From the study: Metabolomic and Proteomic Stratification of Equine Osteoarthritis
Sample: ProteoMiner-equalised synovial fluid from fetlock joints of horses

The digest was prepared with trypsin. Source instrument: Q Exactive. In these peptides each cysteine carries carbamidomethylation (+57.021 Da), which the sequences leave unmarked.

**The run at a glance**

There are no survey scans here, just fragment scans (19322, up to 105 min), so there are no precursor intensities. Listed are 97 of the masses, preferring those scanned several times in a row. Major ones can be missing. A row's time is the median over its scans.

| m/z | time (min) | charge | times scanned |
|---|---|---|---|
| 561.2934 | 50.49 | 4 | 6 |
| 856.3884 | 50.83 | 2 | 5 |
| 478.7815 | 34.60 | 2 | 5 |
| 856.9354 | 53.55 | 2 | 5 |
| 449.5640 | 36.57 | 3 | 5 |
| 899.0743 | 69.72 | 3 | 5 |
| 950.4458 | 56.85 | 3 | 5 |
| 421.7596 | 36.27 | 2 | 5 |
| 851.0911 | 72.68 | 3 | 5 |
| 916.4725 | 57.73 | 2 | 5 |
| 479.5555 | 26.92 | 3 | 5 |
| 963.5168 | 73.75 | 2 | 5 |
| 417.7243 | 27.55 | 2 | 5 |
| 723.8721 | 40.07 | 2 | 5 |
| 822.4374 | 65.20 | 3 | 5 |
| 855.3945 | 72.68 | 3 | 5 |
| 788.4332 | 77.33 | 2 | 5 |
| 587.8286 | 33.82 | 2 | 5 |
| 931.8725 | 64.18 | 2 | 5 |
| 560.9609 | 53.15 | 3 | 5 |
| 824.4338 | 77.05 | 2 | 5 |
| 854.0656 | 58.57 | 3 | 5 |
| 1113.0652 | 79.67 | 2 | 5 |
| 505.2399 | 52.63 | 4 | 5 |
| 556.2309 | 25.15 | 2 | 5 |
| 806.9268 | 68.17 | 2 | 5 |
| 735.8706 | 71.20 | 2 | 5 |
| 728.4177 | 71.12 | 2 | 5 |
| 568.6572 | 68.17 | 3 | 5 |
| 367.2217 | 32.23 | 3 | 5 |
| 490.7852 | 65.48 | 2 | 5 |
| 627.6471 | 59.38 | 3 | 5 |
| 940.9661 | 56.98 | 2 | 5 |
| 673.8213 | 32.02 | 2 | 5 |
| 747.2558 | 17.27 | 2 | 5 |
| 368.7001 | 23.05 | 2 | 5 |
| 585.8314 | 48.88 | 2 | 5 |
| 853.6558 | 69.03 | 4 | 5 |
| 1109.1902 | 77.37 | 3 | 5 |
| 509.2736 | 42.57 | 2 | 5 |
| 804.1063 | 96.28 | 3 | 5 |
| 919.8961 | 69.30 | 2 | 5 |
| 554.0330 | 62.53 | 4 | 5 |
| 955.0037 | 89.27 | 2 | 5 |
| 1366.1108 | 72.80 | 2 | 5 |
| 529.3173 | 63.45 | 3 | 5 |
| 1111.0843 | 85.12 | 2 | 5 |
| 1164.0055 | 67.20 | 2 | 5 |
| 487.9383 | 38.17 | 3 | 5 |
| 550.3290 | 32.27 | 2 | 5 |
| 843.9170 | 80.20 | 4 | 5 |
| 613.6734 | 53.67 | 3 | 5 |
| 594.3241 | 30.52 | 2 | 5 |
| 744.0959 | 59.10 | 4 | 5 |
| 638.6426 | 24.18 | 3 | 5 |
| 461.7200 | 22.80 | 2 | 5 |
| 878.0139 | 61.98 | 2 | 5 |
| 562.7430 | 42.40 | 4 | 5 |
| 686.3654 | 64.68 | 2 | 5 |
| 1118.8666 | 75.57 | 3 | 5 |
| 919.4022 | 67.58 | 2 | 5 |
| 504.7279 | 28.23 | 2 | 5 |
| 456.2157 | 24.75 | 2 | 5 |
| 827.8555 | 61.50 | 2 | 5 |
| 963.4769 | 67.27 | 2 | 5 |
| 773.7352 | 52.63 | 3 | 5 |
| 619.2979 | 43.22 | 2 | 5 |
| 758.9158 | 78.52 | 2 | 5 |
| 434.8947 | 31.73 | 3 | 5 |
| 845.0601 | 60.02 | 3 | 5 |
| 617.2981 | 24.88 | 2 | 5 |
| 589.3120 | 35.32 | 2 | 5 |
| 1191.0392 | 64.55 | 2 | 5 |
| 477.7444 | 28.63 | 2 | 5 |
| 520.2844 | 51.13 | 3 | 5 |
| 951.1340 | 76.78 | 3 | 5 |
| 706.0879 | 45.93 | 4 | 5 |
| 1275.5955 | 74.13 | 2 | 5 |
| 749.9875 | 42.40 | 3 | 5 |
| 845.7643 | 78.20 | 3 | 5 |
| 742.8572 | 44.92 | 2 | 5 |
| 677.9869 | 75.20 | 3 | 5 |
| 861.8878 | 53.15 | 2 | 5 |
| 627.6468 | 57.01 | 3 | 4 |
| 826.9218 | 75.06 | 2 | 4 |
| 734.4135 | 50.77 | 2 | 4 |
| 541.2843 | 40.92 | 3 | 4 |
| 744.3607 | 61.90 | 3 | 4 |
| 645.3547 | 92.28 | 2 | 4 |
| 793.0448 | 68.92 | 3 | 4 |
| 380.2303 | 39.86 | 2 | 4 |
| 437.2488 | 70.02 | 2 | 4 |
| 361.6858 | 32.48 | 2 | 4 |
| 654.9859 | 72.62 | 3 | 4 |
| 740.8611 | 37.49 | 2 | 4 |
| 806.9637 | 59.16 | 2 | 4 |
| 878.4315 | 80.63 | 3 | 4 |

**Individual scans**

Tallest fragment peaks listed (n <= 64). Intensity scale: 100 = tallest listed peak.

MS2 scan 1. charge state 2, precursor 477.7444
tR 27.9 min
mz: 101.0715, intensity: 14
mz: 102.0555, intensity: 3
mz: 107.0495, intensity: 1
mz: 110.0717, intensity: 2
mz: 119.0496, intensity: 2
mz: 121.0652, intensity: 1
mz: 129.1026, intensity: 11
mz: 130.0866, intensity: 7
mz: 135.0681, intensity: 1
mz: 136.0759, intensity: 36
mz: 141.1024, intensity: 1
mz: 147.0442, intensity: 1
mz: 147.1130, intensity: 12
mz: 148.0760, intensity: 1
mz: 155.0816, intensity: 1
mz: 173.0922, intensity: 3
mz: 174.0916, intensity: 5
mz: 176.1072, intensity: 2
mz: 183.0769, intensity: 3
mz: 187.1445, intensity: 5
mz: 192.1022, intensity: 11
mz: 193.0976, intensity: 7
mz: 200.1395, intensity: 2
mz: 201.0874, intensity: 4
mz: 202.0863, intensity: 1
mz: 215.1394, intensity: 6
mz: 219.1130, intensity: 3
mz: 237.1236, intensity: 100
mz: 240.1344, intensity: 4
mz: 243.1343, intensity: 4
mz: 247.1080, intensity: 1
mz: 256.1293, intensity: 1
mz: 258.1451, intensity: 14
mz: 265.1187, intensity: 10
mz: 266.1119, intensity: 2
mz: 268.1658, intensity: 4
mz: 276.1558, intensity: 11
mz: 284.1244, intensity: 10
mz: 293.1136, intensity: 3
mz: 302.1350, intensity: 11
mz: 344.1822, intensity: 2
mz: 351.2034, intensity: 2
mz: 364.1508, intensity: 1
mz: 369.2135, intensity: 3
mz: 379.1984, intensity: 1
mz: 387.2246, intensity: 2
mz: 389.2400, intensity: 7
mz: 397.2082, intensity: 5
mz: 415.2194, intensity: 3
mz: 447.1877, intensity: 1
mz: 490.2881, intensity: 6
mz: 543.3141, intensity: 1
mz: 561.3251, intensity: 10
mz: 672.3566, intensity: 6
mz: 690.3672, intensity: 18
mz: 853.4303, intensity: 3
Proposed peptide: TYEATLEK
Est. probability: 0.99
Protein: Albumin (ALB, P35747)
Peak identities: E immonium = 102.0555 | y1-H2O = 129.1026 | y1-NH3 = 130.0866 | Y immonium = 136.0759 | y1 = 147.1130 | internal-AT-H2O = 155.0816 | internal-AT = 173.0922 | internal-EA-H2O = 183.0769 | internal-TL-CO = 187.1445 | internal-EA = 201.0874 | internal-TL = 215.1394 | a2 = 237.1236 | internal-LE = 243.1343 | b2-H2O = 247.1080 | y2-H2O = 258.1451 | b2 = 265.1187 | y2 = 276.1558 | internal-EAT-H2O = 284.1244 | internal-YE = 293.1136 | internal-EAT = 302.1350 | internal-TLE = 344.1822 | internal-YEA = 364.1508 | y3 = 389.2400 | internal-EATL = 415.2194 | b4-H2O = 447.1877 | y4 = 490.2881 | y5-H2O = 543.3141 | y5 = 561.3251 | y6-H2O = 672.3566 | y6 = 690.3672 | y7 = 853.4303

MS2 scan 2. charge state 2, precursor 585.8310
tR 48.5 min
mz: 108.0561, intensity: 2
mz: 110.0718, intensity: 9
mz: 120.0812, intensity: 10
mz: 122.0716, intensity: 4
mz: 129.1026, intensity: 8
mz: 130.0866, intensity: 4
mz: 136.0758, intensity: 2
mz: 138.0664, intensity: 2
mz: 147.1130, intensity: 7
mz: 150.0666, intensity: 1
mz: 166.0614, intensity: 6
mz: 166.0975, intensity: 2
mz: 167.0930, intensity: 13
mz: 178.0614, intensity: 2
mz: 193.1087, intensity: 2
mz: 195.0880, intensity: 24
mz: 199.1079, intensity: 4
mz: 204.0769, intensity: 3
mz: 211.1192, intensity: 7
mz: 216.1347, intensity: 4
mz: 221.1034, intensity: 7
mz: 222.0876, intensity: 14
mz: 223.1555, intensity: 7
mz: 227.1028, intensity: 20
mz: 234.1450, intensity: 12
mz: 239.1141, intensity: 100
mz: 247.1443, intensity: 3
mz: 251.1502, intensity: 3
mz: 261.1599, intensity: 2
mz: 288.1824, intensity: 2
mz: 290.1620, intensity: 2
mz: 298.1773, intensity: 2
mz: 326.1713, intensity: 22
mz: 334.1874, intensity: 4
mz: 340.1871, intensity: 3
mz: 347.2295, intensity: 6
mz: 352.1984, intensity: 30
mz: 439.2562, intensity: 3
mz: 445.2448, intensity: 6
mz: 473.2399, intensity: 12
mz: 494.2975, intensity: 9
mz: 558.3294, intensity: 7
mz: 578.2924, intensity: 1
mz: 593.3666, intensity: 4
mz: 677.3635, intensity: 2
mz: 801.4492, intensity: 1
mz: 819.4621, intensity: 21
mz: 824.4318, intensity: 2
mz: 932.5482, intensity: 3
Proposed peptide: THIPEVFLSK
Est. probability: 0.99
Protein: Vitamin D-binding protein (GC, F6T0P6)
Peak identities: H immonium = 110.0718 | F immonium = 120.0812 | y1-H2O = 129.1026 | y1-NH3 = 130.0866 | y1 = 147.1130 | internal-PE-CO = 199.1079 | a2 = 211.1192 | y2-H2O = 216.1347 | b2-H2O = 221.1034 | internal-HI-CO = 223.1555 | internal-PE = 227.1028 | y2 = 234.1450 | b2 = 239.1141 | internal-VF = 247.1443 | internal-HI = 251.1502 | internal-FL = 261.1599 | y5-H2O^2+ = 288.1824 | internal-PEV = 326.1713 | b3-H2O = 334.1874 | internal-IPE = 340.1871 | y3 = 347.2295 | b3 = 352.1984 | internal-IPEV = 439.2562 | internal-PEVF = 473.2399 | y4 = 494.2975 | b5 = 578.2924 | y5 = 593.3666 | b6 = 677.3635 | y7-H2O = 801.4492 | y7 = 819.4621 | b7 = 824.4318 | y8 = 932.5482

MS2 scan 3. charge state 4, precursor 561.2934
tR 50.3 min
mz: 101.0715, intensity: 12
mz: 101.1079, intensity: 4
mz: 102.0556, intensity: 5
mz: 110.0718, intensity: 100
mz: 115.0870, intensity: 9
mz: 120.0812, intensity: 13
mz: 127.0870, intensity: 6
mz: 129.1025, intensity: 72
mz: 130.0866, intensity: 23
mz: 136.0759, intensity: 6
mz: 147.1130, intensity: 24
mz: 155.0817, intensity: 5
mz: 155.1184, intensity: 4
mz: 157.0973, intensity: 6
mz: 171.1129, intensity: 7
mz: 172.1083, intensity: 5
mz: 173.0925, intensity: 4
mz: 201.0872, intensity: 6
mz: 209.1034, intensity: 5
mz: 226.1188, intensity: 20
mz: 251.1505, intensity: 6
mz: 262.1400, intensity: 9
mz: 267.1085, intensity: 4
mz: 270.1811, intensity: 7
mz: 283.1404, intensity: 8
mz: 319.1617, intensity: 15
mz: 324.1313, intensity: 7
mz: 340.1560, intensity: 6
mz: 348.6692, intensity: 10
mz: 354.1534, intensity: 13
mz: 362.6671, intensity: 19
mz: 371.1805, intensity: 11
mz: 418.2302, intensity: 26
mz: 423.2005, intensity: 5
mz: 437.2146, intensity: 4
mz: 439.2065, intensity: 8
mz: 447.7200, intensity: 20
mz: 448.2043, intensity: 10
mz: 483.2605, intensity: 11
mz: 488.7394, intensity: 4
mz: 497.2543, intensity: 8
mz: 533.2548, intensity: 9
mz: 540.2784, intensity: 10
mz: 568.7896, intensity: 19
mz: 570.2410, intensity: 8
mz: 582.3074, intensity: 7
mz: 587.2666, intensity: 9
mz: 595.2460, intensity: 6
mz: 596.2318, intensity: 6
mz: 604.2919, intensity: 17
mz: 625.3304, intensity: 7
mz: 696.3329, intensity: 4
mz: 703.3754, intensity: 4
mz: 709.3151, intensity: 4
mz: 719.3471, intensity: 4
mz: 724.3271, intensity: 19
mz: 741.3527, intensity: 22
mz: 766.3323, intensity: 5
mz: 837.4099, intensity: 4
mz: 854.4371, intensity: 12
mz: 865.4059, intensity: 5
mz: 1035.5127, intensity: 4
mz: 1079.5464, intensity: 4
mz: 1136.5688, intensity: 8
Proposed peptide: KAEEEHLGVLGPQLHADVGDK
Est. probability: 0.99
Protein: Ceruloplasmin (CP, F6PQ46)
Peak identities: Q immonium = 101.0715 | a1 = 101.1079 | E immonium = 102.0556 | H immonium = 110.0718 | internal-GP-CO = 127.0870 | y1-H2O = 129.1025 | y1-NH3 = 130.0866 | y1 = 147.1130 | internal-GP = 155.0817 | internal-GV = 157.0973 | internal-LG = 171.1129 | internal-AE-CO = 173.0925 | internal-AE = 201.0872 | internal-HA = 209.1034 | internal-PQ = 226.1188 | internal-HL = 251.1505 | y2 = 262.1400 | internal-EH = 267.1085 | internal-LGV = 270.1811 | internal-GPQ = 283.1404 | y3 = 319.1617 | internal-HAD = 324.1313 | b6-NH3^2+ = 354.1534 | b6^2+ = 362.6671 | y7^2+ = 371.1805 | y4 = 418.2302 | internal-HADV = 423.2005 | internal-EHLG = 437.2146 | b8-NH3^2+ = 439.2065 | b8^2+ = 447.7200 | b9-NH3^2+ = 488.7394 | b9^2+ = 497.2543 | y5 = 533.2548 | y10^2+ = 540.2784 | y11^2+ = 568.7896 | b5-NH3 = 570.2410 | b11^2+ = 582.3074 | b5 = 587.2666 | y6 = 604.2919 | y12^2+ = 625.3304 | a6 = 696.3329 | y14^2+ = 703.3754 | b6 = 724.3271 | y7 = 741.3527 | b7 = 837.4099 | y8 = 854.4371 | y10 = 1079.5464 | y11 = 1136.5688

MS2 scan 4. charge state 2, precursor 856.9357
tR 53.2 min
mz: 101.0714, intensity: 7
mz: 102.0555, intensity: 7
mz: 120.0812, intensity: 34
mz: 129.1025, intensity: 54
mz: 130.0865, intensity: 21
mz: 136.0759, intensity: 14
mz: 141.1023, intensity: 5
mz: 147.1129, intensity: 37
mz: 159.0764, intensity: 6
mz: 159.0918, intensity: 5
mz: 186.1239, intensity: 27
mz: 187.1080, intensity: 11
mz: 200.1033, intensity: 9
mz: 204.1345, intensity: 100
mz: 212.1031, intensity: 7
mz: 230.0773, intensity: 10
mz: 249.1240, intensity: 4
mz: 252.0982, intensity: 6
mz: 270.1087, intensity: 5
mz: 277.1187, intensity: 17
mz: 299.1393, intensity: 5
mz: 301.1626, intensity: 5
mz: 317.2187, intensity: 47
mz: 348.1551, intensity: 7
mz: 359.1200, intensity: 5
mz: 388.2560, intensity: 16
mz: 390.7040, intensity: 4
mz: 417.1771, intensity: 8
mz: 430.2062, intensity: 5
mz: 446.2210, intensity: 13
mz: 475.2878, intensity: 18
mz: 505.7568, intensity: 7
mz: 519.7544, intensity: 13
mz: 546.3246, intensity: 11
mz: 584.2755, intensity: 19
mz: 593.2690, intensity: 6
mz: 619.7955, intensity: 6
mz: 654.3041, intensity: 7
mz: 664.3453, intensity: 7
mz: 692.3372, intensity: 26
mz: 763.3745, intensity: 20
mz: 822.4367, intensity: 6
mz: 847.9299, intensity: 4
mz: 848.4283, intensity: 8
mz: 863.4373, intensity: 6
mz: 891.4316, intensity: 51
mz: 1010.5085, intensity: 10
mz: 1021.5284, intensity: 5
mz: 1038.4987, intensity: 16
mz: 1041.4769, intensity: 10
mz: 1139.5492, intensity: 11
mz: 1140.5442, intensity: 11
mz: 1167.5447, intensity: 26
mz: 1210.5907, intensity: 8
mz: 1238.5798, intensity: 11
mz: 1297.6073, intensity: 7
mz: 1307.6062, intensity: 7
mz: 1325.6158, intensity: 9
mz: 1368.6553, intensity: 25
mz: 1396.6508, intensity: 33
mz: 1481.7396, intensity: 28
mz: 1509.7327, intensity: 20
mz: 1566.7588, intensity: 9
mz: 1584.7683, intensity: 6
Proposed peptide: SGREYVAQFEASALGK
Est. probability: 0.99
Protein: Apolipoprotein A-I (APOA1, A0A9L0RR06)
Peak identities: Q immonium = 101.0714 | E immonium = 102.0555 | F immonium = 120.0812 | y1-H2O = 129.1025 | y1-NH3 = 130.0865 | Y immonium = 136.0759 | y1 = 147.1129 | internal-AS = 159.0764 | y2-H2O = 186.1239 | y2-NH3 = 187.1080 | internal-AQ = 200.1033 | y2 = 204.1345 | internal-FE-CO = 249.1240 | internal-FE = 277.1187 | b3 = 301.1626 | y3 = 317.2187 | internal-FEA = 348.1551 | y4 = 388.2560 | b4 = 430.2062 | b8^2+ = 446.2210 | y5 = 475.2878 | b9^2+ = 519.7544 | y6 = 546.3246 | b10^2+ = 584.2755 | b5 = 593.2690 | b11^2+ = 619.7955 | b12-H2O^2+ = 654.3041 | a6 = 664.3453 | b6 = 692.3372 | b7 = 763.3745 | y8 = 822.4367 | precursor-H2O^2+ = 847.9299 | precursor-NH3^2+ = 848.4283 | a8 = 863.4373 | b8 = 891.4316 | a9 = 1010.5085 | y10 = 1021.5284 | b9 = 1038.4987 | a10 = 1139.5492 | a10 13C = 1140.5442 | b10 = 1167.5447 | a11 = 1210.5907 | b11 = 1238.5798 | b12-H2O = 1307.6062 | b12 = 1325.6158 | a13 = 1368.6553 | b13 = 1396.6508 | a14 = 1481.7396 | b14 = 1509.7327 | b15 = 1566.7588

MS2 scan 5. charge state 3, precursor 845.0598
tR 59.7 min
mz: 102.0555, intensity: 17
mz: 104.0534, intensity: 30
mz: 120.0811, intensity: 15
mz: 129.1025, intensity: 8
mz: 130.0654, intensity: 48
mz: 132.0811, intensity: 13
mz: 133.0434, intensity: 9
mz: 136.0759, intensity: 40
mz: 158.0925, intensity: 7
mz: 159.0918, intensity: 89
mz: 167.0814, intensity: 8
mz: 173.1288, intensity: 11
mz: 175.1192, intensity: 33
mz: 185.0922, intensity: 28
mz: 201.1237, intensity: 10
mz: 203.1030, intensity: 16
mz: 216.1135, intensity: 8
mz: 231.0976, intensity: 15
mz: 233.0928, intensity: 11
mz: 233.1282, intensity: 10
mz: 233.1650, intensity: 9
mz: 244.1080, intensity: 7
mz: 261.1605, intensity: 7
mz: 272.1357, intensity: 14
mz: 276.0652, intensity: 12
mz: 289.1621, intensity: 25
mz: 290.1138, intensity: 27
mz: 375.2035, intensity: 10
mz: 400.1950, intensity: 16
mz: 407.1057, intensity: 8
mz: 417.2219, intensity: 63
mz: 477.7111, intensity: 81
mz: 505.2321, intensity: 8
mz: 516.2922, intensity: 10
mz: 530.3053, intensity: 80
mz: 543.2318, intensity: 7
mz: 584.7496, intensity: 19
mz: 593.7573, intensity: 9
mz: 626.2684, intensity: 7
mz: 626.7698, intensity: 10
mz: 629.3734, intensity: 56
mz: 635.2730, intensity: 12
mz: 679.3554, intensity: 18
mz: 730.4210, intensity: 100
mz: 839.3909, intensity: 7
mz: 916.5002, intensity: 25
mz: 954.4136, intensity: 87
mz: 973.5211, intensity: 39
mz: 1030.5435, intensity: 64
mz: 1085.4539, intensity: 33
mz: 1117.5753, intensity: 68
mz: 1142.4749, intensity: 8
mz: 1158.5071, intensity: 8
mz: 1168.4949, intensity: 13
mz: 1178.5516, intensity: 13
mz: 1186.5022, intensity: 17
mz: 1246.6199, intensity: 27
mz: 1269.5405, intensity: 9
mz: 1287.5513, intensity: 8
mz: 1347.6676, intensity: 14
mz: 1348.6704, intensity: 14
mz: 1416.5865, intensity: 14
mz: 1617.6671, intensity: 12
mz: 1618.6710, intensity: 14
Proposed peptide: PYRVYCDMTTESGGWTVIQNR
Est. probability: 0.99
Protein: Fibrinogen beta chain (FGB, F6PH38)
Peak identities: E immonium = 102.0555 | M immonium = 104.0534 | C(cam) immonium = 133.0434 | Y immonium = 136.0759 | y1-NH3 = 158.0925 | W immonium = 159.0918 | internal-TV-CO = 173.1288 | y1 = 175.1192 | internal-TT-H2O = 185.0922 | internal-TV = 201.1237 | internal-TT = 203.1030 | internal-GW-CO = 216.1135 | internal-TE = 231.0976 | a2 = 233.1282 | internal-GW = 244.1080 | y2-NH3 = 272.1357 | internal-CD = 276.0652 | y2 = 289.1621 | b3-NH3 = 400.1950 | internal-CDM = 407.1057 | b3 = 417.2219 | b7^2+ = 477.7111 | b4 = 516.2922 | y4 = 530.3053 | b8^2+ = 543.2318 | b9-H2O^2+ = 584.7496 | b9^2+ = 593.7573 | y5 = 629.3734 | b10-H2O^2+ = 635.2730 | b5 = 679.3554 | y6 = 730.4210 | b6 = 839.3909 | y7 = 916.5002 | b7 = 954.4136 | y8 = 973.5211 | y9 = 1030.5435 | b8 = 1085.4539 | y10 = 1117.5753 | a9 = 1158.5071 | b9-H2O = 1168.4949 | b9 = 1186.5022 | y11 = 1246.6199 | b10-H2O = 1269.5405 | b10 = 1287.5513 | y12 = 1347.6676 | y12 13C = 1348.6704 | b11 = 1416.5865 | b14 = 1617.6671 | b14 13C = 1618.6710

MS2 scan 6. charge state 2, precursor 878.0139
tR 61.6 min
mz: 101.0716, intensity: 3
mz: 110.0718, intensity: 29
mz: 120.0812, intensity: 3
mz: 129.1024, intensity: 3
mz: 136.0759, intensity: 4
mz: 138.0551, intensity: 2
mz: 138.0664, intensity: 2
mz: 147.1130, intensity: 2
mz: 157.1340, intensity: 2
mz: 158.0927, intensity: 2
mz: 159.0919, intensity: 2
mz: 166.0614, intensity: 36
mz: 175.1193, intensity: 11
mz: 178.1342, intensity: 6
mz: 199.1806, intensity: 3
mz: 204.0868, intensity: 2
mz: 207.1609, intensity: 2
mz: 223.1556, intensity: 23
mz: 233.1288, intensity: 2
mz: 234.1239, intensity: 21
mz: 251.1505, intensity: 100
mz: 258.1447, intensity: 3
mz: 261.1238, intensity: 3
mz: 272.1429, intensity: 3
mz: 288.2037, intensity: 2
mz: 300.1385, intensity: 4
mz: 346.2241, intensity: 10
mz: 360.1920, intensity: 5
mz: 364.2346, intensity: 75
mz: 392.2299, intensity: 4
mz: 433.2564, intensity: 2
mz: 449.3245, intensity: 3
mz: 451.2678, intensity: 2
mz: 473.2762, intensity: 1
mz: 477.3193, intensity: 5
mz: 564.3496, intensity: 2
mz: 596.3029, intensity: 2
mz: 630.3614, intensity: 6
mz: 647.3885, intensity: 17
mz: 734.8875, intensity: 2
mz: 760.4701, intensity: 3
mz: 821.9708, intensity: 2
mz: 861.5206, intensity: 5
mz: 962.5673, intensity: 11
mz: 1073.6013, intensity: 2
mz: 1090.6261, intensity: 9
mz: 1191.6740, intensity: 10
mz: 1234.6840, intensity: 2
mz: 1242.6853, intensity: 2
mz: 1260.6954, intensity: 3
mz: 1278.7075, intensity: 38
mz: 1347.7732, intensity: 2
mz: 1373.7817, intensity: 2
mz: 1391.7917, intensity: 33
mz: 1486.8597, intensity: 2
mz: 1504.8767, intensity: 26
Proposed peptide: IHLISTQTTIPYVLR
Est. probability: 0.98
Protein: Fibrinogen gamma chain (FGG, F6W2Y1)
Peak identities: Q immonium = 101.0716 | H immonium = 110.0718 | Y immonium = 136.0759 | y1-NH3 = 158.0927 | y1 = 175.1193 | a2 = 223.1556 | internal-PY-CO = 233.1288 | b2 = 251.1505 | internal-PY = 261.1238 | y2 = 288.2037 | b3-H2O = 346.2241 | internal-PYV = 360.1920 | b3 = 364.2346 | a4 = 449.3245 | internal-HLIS = 451.2678 | y8-NH3^2+ = 473.2762 | b4 = 477.3193 | b5 = 564.3496 | y5-NH3 = 630.3614 | y5 = 647.3885 | y6 = 760.4701 | y7 = 861.5206 | y8 = 962.5673 | y9-NH3 = 1073.6013 | y9 = 1090.6261 | y10 = 1191.6740 | y11-H2O = 1260.6954 | y11 = 1278.7075 | y12-H2O = 1373.7817 | y12 = 1391.7917 | y13-H2O = 1486.8597 | y13 = 1504.8767

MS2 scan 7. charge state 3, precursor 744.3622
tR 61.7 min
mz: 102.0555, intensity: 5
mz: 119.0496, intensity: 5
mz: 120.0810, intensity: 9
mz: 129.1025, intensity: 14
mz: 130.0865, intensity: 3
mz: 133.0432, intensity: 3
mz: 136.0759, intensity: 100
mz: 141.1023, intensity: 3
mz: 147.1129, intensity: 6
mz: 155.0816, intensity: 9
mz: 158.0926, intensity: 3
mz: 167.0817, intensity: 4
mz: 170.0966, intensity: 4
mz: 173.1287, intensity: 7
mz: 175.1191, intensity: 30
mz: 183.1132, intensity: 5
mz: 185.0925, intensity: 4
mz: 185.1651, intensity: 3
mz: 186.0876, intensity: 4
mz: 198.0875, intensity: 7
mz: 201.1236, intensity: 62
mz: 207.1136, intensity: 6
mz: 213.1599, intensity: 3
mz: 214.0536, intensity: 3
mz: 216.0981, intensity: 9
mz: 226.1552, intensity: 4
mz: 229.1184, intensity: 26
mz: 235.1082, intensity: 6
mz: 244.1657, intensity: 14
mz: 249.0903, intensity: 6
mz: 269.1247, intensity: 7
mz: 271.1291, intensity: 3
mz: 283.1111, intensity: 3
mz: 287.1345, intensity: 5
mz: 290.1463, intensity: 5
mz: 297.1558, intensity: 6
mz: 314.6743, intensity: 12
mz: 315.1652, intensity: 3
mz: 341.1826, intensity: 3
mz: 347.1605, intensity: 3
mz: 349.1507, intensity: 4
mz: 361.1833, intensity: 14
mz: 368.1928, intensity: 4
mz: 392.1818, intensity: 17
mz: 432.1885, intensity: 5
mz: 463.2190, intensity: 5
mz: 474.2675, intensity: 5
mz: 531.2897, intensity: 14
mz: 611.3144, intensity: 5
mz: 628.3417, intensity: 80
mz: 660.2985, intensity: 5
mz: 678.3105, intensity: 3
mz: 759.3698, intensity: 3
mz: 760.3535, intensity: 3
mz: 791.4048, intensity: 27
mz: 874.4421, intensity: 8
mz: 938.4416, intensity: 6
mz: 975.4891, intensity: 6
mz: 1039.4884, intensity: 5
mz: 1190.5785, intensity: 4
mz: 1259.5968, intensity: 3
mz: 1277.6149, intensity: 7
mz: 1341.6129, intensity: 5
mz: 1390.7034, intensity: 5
Proposed peptide: DLYANTVLSGGTTM[Oxidation]YPGIADR
Est. probability: 0.99
Protein: Actin, cytoplasmic 1 (ACTB, P60708)
Peak identities: Y immonium = 136.0759 | internal-PG = 155.0816 | y1-NH3 = 158.0926 | y1 = 175.1191 | internal-VL-CO = 185.1651 | internal-AN = 186.0876 | internal-NT-H2O = 198.0875 | a2 = 201.1236 | internal-YA-CO = 207.1136 | internal-VL = 213.1599 | internal-NT = 216.0981 | b2 = 229.1184 | internal-YA = 235.1082 | internal-TM[Oxidation] = 249.0903 | internal-ANT-H2O = 269.1247 | internal-ANT = 287.1345 | y2 = 290.1463 | internal-NTV-H2O = 297.1558 | y6^2+ = 314.6743 | internal-NTV = 315.1652 | internal-YAN = 349.1507 | y3 = 361.1833 | b3 = 392.1818 | b4 = 463.2190 | y4 = 474.2675 | y5 = 531.2897 | y6-NH3 = 611.3144 | y6 = 628.3417 | b6-H2O = 660.2985 | b6 = 678.3105 | b7-H2O = 759.3698 | b7-NH3 = 760.3535 | y7 = 791.4048 | y8-CH4SO = 874.4421 | y8 = 938.4416 | y9-CH4SO = 975.4891 | y9 = 1039.4884 | y12-CH4SO = 1190.5785 | y13-CH4SO = 1277.6149 | y13 = 1341.6129 | y14-CH4SO = 1390.7034

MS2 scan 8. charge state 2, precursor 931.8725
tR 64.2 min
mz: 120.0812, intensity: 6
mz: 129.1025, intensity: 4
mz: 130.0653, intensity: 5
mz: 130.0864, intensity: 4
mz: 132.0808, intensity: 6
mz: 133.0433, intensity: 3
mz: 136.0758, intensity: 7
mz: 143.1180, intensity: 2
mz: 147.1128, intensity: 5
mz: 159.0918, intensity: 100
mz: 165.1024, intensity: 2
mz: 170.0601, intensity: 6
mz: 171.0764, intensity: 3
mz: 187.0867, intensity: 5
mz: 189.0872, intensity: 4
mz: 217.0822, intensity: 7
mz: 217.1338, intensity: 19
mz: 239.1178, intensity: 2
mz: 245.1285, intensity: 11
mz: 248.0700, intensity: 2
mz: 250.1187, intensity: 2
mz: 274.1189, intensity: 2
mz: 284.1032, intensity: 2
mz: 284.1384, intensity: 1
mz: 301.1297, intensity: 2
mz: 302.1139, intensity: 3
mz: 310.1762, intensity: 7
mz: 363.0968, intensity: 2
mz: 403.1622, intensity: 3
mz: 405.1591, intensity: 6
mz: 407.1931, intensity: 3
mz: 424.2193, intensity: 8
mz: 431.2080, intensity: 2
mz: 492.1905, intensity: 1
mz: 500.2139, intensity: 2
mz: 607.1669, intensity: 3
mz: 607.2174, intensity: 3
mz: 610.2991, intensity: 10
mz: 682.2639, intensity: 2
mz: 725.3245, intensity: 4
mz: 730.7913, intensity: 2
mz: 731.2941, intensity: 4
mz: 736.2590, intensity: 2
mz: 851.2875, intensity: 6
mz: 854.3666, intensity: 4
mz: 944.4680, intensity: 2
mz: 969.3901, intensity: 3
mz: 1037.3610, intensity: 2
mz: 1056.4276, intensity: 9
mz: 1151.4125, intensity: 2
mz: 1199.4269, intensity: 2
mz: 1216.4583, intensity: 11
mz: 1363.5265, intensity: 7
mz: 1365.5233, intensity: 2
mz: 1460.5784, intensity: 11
Proposed peptide: TDWPFCSDEDWNYK
Est. probability: 0.99
Protein: Fibrinogen alpha chain (FGA, A0A3Q2HTG2)
Peak identities: F immonium = 120.0812 | y1-H2O = 129.1025 | y1-NH3 = 130.0864 | C(cam) immonium = 133.0433 | Y immonium = 136.0758 | y1 = 147.1128 | W immonium = 159.0918 | a2 = 189.0872 | b2 = 217.0822 | internal-PF-CO = 217.1338 | internal-PF = 245.1285 | internal-CS = 248.0700 | internal-DW-CO = 274.1189 | internal-WP = 284.1384 | internal-WN = 301.1297 | internal-DW = 302.1139 | y2 = 310.1762 | internal-CSD = 363.0968 | b3 = 403.1622 | internal-PFC = 405.1591 | y3-NH3 = 407.1931 | y3 = 424.2193 | internal-WPF = 431.2080 | internal-PFCS = 492.1905 | b4 = 500.2139 | internal-PFCSD = 607.2174 | y4 = 610.2991 | y10^2+ = 682.2639 | y5 = 725.3245 | y11^2+ = 730.7913 | internal-PFCSDE = 736.2590 | y6 = 854.3666 | y7 = 969.3901 | y8 = 1056.4276 | y9-NH3 = 1199.4269 | y9 = 1216.4583 | y10 = 1363.5265 | y11 = 1460.5784

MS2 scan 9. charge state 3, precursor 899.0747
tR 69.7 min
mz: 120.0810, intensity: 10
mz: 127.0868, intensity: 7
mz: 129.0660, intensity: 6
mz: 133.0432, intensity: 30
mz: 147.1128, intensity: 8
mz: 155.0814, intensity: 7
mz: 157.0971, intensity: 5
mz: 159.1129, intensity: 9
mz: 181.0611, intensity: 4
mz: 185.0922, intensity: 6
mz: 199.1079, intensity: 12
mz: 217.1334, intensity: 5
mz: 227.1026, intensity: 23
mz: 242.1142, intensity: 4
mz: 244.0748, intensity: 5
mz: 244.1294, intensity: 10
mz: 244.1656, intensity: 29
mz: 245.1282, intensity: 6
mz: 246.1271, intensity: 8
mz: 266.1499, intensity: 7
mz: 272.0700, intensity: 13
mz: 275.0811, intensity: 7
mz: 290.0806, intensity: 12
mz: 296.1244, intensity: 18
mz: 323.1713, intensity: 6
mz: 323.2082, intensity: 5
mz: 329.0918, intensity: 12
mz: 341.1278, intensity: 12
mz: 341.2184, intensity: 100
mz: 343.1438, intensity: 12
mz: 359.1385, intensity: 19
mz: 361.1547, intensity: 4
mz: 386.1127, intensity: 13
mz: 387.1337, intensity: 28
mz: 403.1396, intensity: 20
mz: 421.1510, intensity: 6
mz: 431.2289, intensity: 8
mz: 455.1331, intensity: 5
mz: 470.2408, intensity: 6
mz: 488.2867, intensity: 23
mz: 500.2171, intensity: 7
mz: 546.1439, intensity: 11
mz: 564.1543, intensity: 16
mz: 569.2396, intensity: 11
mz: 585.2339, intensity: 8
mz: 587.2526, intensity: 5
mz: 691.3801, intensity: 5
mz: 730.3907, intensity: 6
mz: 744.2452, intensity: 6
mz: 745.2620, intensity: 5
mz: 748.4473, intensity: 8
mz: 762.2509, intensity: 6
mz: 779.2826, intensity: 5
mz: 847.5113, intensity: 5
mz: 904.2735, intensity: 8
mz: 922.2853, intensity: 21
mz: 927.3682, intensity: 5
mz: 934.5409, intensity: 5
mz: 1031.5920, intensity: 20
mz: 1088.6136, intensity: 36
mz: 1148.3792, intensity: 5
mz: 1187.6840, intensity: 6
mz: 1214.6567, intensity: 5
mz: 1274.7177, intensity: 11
Proposed peptide: ECGGCPTCPECLSVGPSVFIFPPK
Est. probability: 0.99
Protein: Ig-like domain-containing protein (H9GZT5)
Peak identities: F immonium = 120.0810 | internal-GP-CO = 127.0868 | C(cam) immonium = 133.0432 | y1 = 147.1128 | internal-GP = 155.0814 | internal-VG = 157.0971 | internal-PS = 185.0922 | internal-PT = 199.1079 | internal-FP-CO = 217.1334 | internal-PE = 227.1026 | internal-GPS = 242.1142 | internal-SVG = 244.1294 | y2 = 244.1656 | internal-FP = 245.1282 | b2-H2O = 272.0700 | internal-CGG = 275.0811 | b2 = 290.0806 | y3-H2O = 323.2082 | b3-H2O = 329.0918 | internal-CPT-H2O = 341.1278 | y3 = 341.2184 | internal-CLS-H2O = 343.1438 | internal-CPT = 359.1385 | internal-CLS = 361.1547 | b4-H2O = 386.1127 | internal-CPE = 387.1337 | internal-PSVF = 431.2289 | y4 = 488.2867 | internal-PECL = 500.2171 | b5-H2O = 546.1439 | b5 = 564.1543 | internal-PTCPE = 585.2339 | internal-PECLS = 587.2526 | internal-PSVFIF = 691.3801 | b7-H2O = 744.2452 | internal-PTCPEC = 745.2620 | b7 = 762.2509 | y7 = 847.5113 | b8-H2O = 904.2735 | b8 = 922.2853 | y8 = 934.5409 | y9 = 1031.5920 | y10 = 1088.6136 | b10 = 1148.3792 | y11 = 1187.6840 | y12 = 1274.7177

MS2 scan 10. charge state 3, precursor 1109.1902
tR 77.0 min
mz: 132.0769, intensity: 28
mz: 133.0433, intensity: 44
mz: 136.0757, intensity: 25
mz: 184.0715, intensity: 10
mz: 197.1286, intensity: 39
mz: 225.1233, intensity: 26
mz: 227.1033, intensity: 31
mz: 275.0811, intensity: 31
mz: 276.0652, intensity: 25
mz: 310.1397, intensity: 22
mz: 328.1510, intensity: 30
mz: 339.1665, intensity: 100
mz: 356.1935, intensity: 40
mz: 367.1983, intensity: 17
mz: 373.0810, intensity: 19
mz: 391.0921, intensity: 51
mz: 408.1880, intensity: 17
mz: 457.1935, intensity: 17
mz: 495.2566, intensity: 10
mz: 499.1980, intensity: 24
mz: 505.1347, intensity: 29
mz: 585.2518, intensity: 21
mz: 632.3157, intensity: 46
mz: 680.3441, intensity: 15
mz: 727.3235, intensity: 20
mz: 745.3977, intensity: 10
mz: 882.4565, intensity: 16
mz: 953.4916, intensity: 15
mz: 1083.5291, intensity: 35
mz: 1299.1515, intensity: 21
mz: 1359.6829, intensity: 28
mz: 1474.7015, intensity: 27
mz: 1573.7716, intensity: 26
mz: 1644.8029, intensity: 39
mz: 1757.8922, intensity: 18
Proposed peptide: [Gln->pyro-Glu]-QLNCDDPETEQAALLAVDYINSHIHQGYK
Est. probability: 0.99
Protein: Alpha-2-HS-glycoprotein (AHSG, A0A5F5Q0V8)
Peak identities: C(cam) immonium = 133.0433 | Y immonium = 136.0757 | a2 = 197.1286 | b2 = 225.1233 | internal-PE = 227.1033 | internal-NC = 275.0811 | internal-CD = 276.0652 | internal-PET-H2O = 310.1397 | internal-PET = 328.1510 | b3 = 339.1665 | y3 = 367.1983 | internal-CDD = 391.0921 | internal-PETE = 457.1935 | y4 = 495.2566 | b4 = 499.1980 | internal-NCDD = 505.1347 | internal-PETEQ = 585.2518 | y5 = 632.3157 | y11^2+ = 680.3441 | y6 = 745.3977 | y7 = 882.4565 | y9 = 1083.5291 | y23^2+ = 1299.1515 | y11 = 1359.6829 | y12 = 1474.7015 | y13 = 1573.7716 | y14 = 1644.8029 | y15 = 1757.8922

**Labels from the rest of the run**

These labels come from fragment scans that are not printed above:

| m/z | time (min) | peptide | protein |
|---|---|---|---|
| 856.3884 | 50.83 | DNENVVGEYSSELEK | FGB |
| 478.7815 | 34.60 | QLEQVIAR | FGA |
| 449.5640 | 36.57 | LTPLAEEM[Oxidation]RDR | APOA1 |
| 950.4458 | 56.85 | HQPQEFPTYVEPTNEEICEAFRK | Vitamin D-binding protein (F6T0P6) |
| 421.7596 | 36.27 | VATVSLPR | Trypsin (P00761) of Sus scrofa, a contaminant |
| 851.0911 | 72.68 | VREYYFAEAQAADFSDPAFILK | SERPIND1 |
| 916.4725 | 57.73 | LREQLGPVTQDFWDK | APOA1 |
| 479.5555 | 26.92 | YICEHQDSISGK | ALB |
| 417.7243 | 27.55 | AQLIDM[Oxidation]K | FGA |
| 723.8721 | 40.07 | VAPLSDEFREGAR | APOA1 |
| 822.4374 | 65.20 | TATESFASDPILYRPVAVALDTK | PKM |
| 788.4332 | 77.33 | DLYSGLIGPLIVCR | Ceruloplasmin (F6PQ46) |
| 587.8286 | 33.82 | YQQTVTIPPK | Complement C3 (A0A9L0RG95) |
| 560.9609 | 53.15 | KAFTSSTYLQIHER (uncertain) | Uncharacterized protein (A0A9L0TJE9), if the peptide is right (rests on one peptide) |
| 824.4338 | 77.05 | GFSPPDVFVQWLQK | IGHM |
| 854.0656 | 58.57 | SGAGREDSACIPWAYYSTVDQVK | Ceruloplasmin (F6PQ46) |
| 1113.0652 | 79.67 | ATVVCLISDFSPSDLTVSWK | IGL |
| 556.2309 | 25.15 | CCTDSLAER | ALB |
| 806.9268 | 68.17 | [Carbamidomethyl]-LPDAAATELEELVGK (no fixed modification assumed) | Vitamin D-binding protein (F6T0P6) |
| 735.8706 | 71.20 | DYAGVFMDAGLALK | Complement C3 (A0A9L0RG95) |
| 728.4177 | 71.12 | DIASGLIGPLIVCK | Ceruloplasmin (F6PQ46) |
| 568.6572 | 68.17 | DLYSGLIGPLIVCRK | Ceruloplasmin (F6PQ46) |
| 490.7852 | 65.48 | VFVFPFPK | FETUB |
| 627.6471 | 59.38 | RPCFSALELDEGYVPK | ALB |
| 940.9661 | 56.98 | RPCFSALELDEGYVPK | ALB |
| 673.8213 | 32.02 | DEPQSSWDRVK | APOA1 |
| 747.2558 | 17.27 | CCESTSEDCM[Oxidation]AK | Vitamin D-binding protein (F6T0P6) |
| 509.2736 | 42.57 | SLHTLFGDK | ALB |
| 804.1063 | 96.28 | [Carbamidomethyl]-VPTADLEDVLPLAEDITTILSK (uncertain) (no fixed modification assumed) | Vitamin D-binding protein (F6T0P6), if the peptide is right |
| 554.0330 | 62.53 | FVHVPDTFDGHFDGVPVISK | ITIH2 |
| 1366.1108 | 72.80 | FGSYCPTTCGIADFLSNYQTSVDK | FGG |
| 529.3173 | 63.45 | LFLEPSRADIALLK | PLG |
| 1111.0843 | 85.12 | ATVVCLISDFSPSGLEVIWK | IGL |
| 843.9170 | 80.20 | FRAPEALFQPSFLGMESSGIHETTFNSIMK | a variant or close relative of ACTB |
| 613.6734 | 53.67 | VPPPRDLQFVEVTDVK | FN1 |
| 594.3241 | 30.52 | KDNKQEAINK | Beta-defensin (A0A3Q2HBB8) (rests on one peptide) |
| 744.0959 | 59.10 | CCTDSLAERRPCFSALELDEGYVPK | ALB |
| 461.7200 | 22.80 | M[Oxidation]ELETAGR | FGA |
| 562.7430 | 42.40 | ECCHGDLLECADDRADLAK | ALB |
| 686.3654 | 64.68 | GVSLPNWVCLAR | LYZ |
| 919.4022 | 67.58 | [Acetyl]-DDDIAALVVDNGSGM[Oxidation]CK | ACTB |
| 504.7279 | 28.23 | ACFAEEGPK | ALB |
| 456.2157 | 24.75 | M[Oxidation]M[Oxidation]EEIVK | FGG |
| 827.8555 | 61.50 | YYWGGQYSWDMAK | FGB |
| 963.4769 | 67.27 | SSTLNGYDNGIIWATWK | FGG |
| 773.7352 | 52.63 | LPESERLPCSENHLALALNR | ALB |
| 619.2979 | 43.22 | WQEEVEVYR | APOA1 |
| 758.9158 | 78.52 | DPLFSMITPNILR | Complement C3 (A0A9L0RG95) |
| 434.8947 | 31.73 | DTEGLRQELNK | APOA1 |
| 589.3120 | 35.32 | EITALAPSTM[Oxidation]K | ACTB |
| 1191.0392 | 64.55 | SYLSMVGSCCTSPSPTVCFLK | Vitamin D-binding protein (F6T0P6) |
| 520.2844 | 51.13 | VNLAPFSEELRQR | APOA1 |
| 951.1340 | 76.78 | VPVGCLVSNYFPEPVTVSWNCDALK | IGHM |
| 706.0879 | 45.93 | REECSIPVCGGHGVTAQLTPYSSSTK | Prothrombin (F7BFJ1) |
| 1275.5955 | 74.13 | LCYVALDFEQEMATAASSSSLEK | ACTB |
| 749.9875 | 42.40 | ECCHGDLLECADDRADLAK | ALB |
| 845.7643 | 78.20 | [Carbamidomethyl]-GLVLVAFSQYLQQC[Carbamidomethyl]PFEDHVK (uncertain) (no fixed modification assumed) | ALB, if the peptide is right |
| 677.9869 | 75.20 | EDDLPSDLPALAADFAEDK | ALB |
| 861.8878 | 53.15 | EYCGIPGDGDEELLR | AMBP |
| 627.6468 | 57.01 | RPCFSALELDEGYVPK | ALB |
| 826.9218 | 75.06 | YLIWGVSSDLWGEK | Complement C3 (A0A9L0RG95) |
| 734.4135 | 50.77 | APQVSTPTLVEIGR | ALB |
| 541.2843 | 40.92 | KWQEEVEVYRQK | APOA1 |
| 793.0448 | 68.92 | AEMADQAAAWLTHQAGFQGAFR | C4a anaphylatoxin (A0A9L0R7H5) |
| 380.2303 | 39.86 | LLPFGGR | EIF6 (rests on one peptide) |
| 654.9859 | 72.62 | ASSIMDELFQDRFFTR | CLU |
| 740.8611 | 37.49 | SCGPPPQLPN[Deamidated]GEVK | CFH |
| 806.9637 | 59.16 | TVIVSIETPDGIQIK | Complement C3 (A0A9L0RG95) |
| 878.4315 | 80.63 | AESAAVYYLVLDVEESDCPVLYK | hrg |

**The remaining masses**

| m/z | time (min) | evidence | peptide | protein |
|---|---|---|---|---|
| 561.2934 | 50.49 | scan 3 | KAEEEHLGVLGPQLHADVGDK | Ceruloplasmin (F6PQ46) |
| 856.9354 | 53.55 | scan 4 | SGREYVAQFEASALGK | APOA1 |
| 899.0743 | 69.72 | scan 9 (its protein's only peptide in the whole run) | ECGGCPTCPECLSVGPSVFIFPPK | Ig-like domain-containing protein (H9GZT5) (rests on one peptide) |
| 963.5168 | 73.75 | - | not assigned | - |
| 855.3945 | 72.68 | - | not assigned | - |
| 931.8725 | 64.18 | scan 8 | TDWPFCSDEDWNYK | FGA |
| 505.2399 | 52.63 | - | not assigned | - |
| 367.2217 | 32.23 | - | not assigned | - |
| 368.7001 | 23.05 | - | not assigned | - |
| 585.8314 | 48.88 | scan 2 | THIPEVFLSK | Vitamin D-binding protein (F6T0P6) |
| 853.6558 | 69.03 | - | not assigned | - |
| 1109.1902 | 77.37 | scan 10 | [Gln->pyro-Glu]-QLNCDDPETEQAALLAVDYINSHIHQGYK | AHSG |
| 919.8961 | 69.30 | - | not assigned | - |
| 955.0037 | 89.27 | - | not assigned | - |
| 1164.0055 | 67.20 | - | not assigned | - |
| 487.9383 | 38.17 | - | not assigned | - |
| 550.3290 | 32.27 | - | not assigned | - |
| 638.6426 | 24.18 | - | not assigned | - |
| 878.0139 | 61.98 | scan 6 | IHLISTQTTIPYVLR | FGG |
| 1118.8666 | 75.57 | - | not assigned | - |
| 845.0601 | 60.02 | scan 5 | PYRVYCDMTTESGGWTVIQNR | FGB |
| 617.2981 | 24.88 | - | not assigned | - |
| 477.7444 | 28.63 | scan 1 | TYEATLEK | ALB |
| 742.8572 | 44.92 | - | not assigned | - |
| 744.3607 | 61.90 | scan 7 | DLYANTVLSGGTTM[Oxidation]YPGIADR | ACTB |
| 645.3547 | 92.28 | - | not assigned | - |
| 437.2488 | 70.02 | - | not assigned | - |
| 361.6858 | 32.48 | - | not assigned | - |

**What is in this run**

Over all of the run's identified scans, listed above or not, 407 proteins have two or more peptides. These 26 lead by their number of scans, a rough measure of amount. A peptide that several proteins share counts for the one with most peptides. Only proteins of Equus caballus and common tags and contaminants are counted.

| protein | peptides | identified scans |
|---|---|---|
| Albumin (ALB, P35747) | 82 | 795 |
| Apolipoprotein A-I (APOA1, A0A9L0RR06) | 59 | 691 |
| Complement C3 (C3, A0A9L0RG95) | 144 | 428 |
| Actin, cytoplasmic 1 (ACTB, P60708) | 40 | 336 |
| Vitamin D-binding protein (GC, F6T0P6) | 48 | 303 |
| Fibrinogen gamma chain (FGG, F6W2Y1) | 47 | 267 |
| Fibrinogen beta chain (FGB, F6PH38) | 52 | 251 |
| Fibrinogen alpha chain (FGA, A0A3Q2HTG2) | 64 | 216 |
| Ceruloplasmin (CP, F6PQ46) | 58 | 215 |
| Fibronectin (FN1, Q28377) | 82 | 179 |
| C4a anaphylatoxin (LOC100059239, A0A9L0R7H5) | 82 | 159 |
| Prothrombin (F2, F7BFJ1) | 40 | 138 |
| Complement factor H (CFH, F7E3H8) | 50 | 95 |
| Cartilage oligomeric matrix protein (COMP, F6U3D3) | 35 | 92 |
| Inter-alpha-trypsin inhibitor heavy chain 2 (ITIH2, F7DAF6) | 27 | 90 |
| Plasminogen (PLG, A0A9L0SQ87) | 47 | 86 |
| Gelsolin (GSN, Q28372) | 34 | 86 |
| Clusterin (CLU, Q29482) | 25 | 77 |
| Alpha-2-HS-glycoprotein (AHSG, A0A5F5Q0V8) | 11 | 74 |
| Talin 1 (TLN1, A0A9L0T6A2) | 61 | 70 |
| Apolipoprotein A-IV (APOA4, A0A5F5PEE6) | 37 | 65 |
| Inter-alpha-trypsin inhibitor heavy chain H1 (ITIH1, A0A9L0S1S1) | 27 | 64 |
| Complement C5 (C5, A0A9L0RMF3) | 43 | 62 |
| Histidine-rich glycoprotein (hrg, A0A915VF08) | 24 | 61 |
| Alpha-2-macroglobulin (A2M, F6QAD8) | 43 | 58 |
| Inter-alpha-trypsin inhibitor heavy chain 4 (ITIH4, A0A3Q2H3F6) | 34 | 54 |